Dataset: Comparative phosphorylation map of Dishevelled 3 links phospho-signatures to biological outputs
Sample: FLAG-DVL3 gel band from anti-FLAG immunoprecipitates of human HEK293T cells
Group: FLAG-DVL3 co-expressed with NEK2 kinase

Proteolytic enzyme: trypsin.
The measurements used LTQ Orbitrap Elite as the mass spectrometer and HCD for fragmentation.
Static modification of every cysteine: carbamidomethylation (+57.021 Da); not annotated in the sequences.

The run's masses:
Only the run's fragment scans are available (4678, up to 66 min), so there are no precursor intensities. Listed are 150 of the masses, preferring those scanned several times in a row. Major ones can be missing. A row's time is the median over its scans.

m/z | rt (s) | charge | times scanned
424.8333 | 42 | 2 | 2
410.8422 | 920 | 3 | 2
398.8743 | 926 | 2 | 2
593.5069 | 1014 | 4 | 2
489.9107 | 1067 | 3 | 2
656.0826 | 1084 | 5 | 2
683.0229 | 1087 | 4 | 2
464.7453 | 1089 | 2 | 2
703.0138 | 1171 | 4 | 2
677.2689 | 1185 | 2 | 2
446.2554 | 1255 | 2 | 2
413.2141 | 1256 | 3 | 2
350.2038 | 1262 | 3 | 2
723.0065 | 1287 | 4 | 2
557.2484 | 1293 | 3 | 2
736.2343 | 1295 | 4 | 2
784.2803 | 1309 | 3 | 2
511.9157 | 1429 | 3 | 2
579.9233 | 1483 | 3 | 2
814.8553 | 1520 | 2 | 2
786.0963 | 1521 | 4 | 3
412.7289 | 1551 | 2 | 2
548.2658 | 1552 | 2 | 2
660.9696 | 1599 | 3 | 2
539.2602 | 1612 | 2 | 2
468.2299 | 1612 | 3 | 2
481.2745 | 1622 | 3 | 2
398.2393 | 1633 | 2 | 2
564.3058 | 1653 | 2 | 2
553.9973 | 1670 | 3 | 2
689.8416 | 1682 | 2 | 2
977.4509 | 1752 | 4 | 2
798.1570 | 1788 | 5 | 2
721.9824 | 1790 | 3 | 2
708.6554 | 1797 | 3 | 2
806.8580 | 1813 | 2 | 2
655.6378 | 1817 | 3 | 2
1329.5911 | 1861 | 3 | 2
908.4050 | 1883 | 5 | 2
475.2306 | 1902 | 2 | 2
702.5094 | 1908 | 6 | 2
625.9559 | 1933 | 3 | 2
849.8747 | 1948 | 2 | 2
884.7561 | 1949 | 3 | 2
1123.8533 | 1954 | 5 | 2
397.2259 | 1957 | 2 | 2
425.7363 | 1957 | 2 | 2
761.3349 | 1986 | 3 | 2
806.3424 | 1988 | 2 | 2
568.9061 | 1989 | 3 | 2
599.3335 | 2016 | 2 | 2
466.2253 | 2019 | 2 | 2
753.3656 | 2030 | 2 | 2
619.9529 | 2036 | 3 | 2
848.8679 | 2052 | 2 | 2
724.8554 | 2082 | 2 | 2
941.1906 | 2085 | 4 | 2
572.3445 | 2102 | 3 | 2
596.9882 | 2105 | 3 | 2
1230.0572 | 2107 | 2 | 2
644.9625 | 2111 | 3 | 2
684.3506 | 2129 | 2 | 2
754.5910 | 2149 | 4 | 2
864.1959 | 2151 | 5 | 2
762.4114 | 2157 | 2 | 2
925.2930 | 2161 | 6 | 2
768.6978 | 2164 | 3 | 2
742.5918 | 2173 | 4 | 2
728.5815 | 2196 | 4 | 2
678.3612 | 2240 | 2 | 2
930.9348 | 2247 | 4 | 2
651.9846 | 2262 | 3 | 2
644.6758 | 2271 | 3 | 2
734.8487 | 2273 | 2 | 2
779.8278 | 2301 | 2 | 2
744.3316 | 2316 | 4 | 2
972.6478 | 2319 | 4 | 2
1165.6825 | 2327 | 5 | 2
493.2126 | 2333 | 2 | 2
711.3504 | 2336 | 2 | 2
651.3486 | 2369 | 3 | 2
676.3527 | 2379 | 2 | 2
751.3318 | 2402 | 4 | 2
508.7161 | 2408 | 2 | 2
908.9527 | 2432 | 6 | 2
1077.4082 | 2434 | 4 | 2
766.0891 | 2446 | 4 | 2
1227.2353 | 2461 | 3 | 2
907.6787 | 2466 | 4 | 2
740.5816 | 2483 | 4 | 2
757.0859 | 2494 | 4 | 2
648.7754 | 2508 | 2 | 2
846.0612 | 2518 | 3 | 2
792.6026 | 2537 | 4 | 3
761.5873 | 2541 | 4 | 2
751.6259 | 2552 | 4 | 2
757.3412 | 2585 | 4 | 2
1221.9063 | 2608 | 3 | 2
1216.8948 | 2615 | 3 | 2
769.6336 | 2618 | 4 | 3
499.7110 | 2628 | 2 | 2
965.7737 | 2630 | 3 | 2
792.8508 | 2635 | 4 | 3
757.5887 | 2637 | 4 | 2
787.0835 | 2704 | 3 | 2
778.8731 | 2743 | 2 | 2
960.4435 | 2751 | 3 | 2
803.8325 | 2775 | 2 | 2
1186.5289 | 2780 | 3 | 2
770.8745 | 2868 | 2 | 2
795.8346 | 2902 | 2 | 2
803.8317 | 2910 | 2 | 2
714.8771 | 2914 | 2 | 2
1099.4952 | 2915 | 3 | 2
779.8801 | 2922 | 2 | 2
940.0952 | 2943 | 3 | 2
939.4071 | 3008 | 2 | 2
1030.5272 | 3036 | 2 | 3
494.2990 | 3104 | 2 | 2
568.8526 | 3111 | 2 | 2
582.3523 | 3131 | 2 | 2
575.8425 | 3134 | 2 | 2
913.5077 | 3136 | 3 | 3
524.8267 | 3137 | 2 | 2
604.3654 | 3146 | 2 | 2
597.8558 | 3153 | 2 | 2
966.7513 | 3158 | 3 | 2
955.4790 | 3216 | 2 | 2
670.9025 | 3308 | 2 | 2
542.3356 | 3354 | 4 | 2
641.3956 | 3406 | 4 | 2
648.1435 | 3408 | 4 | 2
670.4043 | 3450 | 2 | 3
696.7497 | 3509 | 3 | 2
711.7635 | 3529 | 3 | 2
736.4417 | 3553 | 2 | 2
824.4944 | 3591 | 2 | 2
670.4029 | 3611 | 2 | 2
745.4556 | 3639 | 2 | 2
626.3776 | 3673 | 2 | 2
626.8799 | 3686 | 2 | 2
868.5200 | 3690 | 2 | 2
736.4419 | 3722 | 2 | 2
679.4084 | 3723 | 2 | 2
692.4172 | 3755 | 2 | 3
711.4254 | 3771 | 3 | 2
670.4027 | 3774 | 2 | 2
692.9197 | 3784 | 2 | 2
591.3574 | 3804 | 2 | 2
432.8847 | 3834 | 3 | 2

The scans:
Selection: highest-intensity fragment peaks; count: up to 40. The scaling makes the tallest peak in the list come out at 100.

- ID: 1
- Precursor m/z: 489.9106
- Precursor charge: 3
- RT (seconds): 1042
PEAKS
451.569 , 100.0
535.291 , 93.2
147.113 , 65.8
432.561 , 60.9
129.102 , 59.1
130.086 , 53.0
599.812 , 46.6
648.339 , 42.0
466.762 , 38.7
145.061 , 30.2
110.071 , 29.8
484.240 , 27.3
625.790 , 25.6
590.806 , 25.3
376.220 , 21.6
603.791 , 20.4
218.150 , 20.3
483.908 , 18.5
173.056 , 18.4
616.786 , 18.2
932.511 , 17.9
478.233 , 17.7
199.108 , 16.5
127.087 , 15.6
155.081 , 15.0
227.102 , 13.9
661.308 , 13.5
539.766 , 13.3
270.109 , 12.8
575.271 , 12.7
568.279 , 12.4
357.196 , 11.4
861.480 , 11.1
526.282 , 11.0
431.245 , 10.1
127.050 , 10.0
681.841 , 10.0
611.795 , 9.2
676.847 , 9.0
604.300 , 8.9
Annotated peaks:
immonium H	110.071
GP-CO internal	127.087
y1-H2O	129.102
y1-NH3	130.086
a2	145.061
y1	147.113
GP internal	155.081
b2	173.056
PE-CO internal	199.108
y2	218.150
PE internal	227.102
b3	270.109
y4	376.220
y8++	431.245
y12+++	432.561
y13+++	451.569
y9++	466.762
precursor-H2O+++	483.908
precursor-NH3+++	484.240
y10-H2O++	526.282
y10++	535.291
b11++	575.271
y11-H2O++	590.806
y11++	599.812
b12-H2O++	616.786
b12++	625.790
y12++	648.339
b13++	661.308
y13++	676.847
y8	861.480
y9	932.511
Candidates: {"DGPEHATRLN[Deamidated]GTAK": "probable, 95%"}

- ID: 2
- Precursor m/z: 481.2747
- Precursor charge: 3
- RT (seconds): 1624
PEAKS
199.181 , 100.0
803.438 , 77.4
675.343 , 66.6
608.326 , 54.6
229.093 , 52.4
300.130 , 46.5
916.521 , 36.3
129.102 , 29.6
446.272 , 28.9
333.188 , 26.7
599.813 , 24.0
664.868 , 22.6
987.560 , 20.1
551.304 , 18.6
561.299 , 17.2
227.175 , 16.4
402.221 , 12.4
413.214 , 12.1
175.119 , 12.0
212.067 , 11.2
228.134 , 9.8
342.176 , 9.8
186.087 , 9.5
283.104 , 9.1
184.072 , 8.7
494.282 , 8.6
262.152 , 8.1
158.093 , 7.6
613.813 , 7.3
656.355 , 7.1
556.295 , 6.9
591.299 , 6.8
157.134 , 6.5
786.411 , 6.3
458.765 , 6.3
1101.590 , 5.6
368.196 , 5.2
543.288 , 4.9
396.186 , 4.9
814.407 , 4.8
Annotated peaks:
y1-NH3	158.093
y1	175.119
NA internal	186.087
a2	199.181
b2	227.175
IN internal	228.134
NN internal	229.093
y2	262.152
NNA internal	300.130
y3	333.188
INN internal	342.176
y7++	402.221
INNA internal	413.214
y4	446.272
y8++	458.765
y9++	494.282
y5-H2O	543.288
y10++	551.304
y5	561.299
y11-NH3++	599.813
y11++	608.326
y12-NH3++	656.355
y12++	664.868
y6	675.343
y7-NH3	786.411
y7	803.438
y8	916.521
y9	987.560
Candidates: {"LINNAIKNDLASR": "secure, 99%"}

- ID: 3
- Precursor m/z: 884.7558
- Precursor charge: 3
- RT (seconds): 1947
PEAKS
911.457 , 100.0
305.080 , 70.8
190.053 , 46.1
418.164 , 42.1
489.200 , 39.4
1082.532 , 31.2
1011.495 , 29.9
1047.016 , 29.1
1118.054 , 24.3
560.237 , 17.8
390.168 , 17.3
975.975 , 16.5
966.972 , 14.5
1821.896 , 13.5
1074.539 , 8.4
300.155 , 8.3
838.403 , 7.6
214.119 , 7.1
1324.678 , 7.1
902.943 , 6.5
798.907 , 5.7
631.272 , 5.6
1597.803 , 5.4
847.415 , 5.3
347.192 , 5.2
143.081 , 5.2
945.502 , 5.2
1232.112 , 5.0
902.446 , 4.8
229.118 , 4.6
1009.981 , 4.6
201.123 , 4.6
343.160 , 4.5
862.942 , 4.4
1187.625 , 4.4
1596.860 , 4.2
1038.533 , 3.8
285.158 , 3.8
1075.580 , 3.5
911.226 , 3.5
Annotated peaks:
AA internal	143.081
b1	190.053
DL-CO internal	201.123
AAA internal	214.119
DL internal	229.118
AAAA internal	285.158
DLA internal	300.155
b2	305.080
AAAE internal	343.160
y3	347.192
a3	390.168
b3	418.164
b4	489.200
b5	560.237
b6	631.272
y14++	798.907
y17-H2O++	902.446
y17-NH3++	902.943
y17++	911.457
y8	945.502
y18-H2O++	966.972
y18++	975.975
y19++	1011.495
y20++	1047.016
y9	1074.539
y21++	1082.532
y22++	1118.054
y10	1187.625
y24++	1232.112
y11	1324.678
y17	1821.896
Candidates: {"[Acetyl]-M[Oxidation]DLAAAAEPGAGSQHLEVRDEVAEK": "secure, 99%"}

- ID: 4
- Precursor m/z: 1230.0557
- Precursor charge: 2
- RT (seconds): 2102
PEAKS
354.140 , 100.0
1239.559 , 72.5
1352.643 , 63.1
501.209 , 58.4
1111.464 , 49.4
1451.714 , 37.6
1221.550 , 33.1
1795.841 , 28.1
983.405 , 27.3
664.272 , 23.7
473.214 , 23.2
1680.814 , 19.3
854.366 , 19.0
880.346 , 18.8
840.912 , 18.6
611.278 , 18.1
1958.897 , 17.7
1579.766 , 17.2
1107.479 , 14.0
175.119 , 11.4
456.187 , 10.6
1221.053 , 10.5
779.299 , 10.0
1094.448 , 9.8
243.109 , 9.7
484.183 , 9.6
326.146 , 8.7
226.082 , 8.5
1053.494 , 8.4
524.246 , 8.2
Annotated peaks:
y1	175.119
b2	226.082
NQ internal	243.109
a3	326.146
b3	354.140
a4	473.214
b4-NH3	484.183
b4	501.209
y4	524.246
y5	611.278
b5	664.272
b6	779.299
y14++	840.912
y7	854.366
b7	880.346
y8	983.405
y17++	1053.494
b9	1107.479
y9	1111.464
precursor-H2O++	1221.053
precursor-NH3++	1221.550
y10	1239.559
y11	1352.643
y12	1451.714
y13	1579.766
y14	1680.814
y15	1795.841
y16	1958.897
Candidates: {"[Gln->pyro-Glu]-QNQFYDTQVIKQENESGYER": "secure, 99%"}

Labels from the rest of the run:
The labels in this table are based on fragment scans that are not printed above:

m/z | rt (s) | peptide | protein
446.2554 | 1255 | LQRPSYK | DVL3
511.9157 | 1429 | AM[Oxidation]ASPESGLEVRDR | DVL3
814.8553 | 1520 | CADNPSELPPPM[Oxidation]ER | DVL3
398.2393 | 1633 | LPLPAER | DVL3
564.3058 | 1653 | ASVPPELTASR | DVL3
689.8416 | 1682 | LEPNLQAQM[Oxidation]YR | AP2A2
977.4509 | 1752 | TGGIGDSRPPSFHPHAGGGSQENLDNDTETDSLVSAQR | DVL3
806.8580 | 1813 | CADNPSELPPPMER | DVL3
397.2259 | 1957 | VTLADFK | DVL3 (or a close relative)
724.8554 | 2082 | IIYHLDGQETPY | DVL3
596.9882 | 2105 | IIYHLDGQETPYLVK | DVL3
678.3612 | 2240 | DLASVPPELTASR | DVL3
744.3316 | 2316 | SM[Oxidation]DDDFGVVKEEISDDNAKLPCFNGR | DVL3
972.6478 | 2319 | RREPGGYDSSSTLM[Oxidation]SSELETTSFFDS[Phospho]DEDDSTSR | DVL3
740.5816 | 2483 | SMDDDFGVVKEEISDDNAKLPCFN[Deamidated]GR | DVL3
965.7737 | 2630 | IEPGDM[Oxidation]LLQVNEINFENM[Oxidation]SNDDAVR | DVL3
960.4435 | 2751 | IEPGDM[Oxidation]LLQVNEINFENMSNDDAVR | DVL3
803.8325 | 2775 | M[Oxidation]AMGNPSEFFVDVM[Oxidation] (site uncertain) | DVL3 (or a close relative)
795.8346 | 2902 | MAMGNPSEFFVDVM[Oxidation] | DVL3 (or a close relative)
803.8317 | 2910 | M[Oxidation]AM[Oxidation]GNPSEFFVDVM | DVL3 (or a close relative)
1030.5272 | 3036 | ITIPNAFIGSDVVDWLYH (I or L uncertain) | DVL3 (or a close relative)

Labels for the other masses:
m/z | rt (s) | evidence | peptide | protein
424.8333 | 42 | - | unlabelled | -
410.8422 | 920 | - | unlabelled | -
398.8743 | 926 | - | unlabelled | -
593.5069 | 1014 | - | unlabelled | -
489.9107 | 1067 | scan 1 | DGPEHATRLN[Deamidated]GTAK | DVL3
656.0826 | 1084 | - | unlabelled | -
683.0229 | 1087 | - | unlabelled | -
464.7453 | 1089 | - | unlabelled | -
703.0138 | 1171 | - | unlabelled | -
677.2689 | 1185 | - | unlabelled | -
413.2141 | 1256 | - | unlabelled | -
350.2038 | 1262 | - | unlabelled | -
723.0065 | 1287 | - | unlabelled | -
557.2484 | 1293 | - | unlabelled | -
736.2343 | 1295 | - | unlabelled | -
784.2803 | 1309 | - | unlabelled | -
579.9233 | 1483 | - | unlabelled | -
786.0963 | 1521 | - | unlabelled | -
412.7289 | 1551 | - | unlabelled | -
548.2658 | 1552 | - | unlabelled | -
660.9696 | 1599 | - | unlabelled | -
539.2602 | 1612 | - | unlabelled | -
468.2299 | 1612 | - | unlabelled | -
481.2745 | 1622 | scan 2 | LINNAIKNDLASR | AP2A2 (or a close relative)
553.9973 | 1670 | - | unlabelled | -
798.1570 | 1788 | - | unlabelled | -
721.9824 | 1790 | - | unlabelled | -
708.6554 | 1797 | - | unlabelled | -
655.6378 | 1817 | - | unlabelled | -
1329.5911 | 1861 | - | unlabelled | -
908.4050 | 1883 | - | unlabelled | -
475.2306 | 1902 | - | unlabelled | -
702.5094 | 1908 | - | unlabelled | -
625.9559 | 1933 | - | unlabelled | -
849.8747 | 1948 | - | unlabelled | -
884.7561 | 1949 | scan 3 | [Acetyl]-M[Oxidation]DLAAAAEPGAGSQHLEVRDEVAEK | MCM6
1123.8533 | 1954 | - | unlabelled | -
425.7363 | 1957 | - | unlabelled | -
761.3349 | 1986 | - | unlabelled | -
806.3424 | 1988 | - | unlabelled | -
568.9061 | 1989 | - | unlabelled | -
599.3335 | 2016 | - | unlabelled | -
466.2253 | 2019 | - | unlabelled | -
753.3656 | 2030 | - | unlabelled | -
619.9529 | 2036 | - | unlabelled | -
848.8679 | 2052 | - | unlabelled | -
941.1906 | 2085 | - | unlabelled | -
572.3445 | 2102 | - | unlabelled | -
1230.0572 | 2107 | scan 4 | [Gln->pyro-Glu]-QNQFYDTQVIKQENESGYER | HNRNPUL1
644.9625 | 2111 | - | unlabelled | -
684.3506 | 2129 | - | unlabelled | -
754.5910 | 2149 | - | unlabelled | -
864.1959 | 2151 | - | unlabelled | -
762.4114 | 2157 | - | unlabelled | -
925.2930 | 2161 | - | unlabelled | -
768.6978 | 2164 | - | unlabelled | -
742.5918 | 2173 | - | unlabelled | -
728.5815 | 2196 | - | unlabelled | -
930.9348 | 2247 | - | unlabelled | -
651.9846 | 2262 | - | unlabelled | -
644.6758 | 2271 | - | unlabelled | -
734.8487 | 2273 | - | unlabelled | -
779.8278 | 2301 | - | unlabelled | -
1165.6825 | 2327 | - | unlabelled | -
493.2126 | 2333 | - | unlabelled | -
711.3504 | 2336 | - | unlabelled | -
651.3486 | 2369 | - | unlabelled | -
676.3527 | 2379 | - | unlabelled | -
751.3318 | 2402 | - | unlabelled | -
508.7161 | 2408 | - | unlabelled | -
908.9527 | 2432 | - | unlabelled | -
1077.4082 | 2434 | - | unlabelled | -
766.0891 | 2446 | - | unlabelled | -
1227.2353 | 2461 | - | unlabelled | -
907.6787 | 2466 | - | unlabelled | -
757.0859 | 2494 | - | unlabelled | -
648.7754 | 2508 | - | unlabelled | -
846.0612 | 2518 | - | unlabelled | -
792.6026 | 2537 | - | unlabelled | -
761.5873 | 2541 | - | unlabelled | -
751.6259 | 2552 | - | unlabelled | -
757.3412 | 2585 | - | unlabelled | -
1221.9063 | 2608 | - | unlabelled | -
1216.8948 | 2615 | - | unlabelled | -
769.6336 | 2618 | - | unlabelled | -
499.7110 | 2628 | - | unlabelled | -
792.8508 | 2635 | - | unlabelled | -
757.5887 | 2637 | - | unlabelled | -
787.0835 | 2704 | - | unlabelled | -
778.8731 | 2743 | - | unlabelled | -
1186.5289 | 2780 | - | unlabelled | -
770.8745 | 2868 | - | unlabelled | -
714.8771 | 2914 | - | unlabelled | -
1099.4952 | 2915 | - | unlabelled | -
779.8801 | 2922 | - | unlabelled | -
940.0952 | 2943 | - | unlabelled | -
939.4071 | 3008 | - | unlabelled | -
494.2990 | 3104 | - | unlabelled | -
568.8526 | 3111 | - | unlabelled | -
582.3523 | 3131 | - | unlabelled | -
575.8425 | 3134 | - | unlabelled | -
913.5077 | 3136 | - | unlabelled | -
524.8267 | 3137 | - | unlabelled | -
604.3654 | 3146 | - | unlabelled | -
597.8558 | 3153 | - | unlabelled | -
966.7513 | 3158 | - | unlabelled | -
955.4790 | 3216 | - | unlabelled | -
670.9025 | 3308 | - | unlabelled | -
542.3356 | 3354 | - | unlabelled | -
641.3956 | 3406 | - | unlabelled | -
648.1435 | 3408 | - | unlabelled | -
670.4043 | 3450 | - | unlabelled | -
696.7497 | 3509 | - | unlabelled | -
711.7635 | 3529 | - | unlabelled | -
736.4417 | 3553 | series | likely an ethoxylated polymer, one of a series with steps of C2H4O | -
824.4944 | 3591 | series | likely an ethoxylated polymer, one of a series with steps of C2H4O | -
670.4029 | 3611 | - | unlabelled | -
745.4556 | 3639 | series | likely an ethoxylated polymer, one of a series with steps of C2H4O | -
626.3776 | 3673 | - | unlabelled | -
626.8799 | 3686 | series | likely an ethoxylated polymer, one of a series with steps of C2H4O | -
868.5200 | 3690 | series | likely an ethoxylated polymer, one of a series with steps of C2H4O | -
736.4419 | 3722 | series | likely an ethoxylated polymer, one of a series with steps of C2H4O | -
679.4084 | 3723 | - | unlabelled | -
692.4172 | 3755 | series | likely an ethoxylated polymer, one of a series with steps of C2H4O | -
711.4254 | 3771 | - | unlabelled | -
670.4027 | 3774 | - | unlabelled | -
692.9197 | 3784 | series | likely an ethoxylated polymer, one of a series with steps of C2H4O | -
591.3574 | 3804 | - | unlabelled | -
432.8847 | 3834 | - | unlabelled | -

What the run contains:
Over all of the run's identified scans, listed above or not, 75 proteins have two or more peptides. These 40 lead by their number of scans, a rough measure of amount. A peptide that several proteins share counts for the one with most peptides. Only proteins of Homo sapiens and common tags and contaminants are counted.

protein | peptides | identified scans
Segment polarity protein dishevelled homolog DVL-3 (DVL3, Q92997) | 87 | 177
Heterogeneous nuclear ribonucleoprotein U-like protein 1 (HNRNPUL1, Q9BUJ2) | 43 | 51
ATP-citrate synthase (ACLY, P53396) | 43 | 48
Heterogeneous nuclear ribonucleoprotein U (HNRNPU, Q00839) | 28 | 33
AP-2 complex subunit alpha-2 (AP2A2, O94973) | 26 | 28
Transcription intermediary factor 1-beta (TRIM28, Q13263) | 24 | 27
Staphylococcal nuclease domain-containing protein 1 (SND1, Q7KZF4) | 23 | 26
Chymotrypsinogen A (P00766, Bos taurus), a common contaminant | 22 | 24
Keratin, type II cytoskeletal 1 (KRT1, P04264), a common contaminant | 21 | 23
C-1-tetrahydrofolate synthase, cytoplasmic (MTHFD1, P11586) | 20 | 20
Poly [ADP-ribose] polymerase 1 (PARP1, P09874) | 19 | 19
DNA replication licensing factor MCM3 (MCM3, P25205) | 18 | 18
Rho guanine nucleotide exchange factor 2 (ARHGEF2, Q92974) | 18 | 18
AP-2 complex subunit alpha-1 (AP2A1, O95782) | 16 | 16
Keratin, type I cytoskeletal 10 (KRT10, P13645), a common contaminant | 14 | 14
Exosome complex exonuclease RRP44 (DIS3, Q9Y2L1) | 14 | 14
Cell division cycle 5-like protein (CDC5L, Q99459) | 13 | 13
Protein MCM10 homolog (MCM10, Q7L590) | 12 | 12
116 kDa U5 small nuclear ribonucleoprotein component (EFTUD2, Q15029) | 11 | 11
Trifunctional purine biosynthetic protein adenosine-3 (GART, P22102) | 11 | 11
Eukaryotic translation initiation factor 3 subunit C (EIF3C, Q99613) | 10 | 10
AP-2 complex subunit beta (AP2B1, P63010) | 10 | 10
DNA replication licensing factor MCM6 (MCM6, Q14566) | 8 | 10
Kinesin-like protein KIF2A (KIF2A, O00139) | 9 | 9
RNA cytosine C(5)-methyltransferase NSUN2 (NSUN2, Q08J23) | 9 | 9
Double-stranded RNA-specific adenosine deaminase (ADAR, P55265) | 9 | 9
Albumin (ALB, P02769, Bos taurus), a common contaminant | 9 | 9
Interleukin enhancer-binding factor 3 (ILF3, Q12906) | 8 | 8
Heat shock protein 105 kDa (HSPH1, Q92598) | 7 | 7
Matrin-3 (MATR3, P43243) | 7 | 7
Keratin, type I cytoskeletal 9 (KRT9, P35527), a common contaminant | 6 | 6
Keratin, type II cytoskeletal 2 epidermal (KRT2, P35908), a common contaminant | 6 | 6
Puromycin-sensitive aminopeptidase (NPEPPS, P55786) | 6 | 6
Heat shock 70 kDa protein 4 (HSPA4, P34932) | 6 | 6
Ubiquitin-ribosomal protein eL40 fusion protein (UBA52, P62987) (or a close relative) | 4 | 6
RNA-binding protein FUS (FUS, P35637) | 5 | 5
Alanine--tRNA ligase, cytoplasmic (AARS1, P49588) | 5 | 5
DNA mismatch repair protein Msh2 (MSH2, P43246) | 5 | 5
Exosome complex component 10 (EXOSC10, Q01780) | 5 | 5
NF-X1-type zinc finger protein NFXL1 (NFXL1, Q6ZNB6) | 5 | 5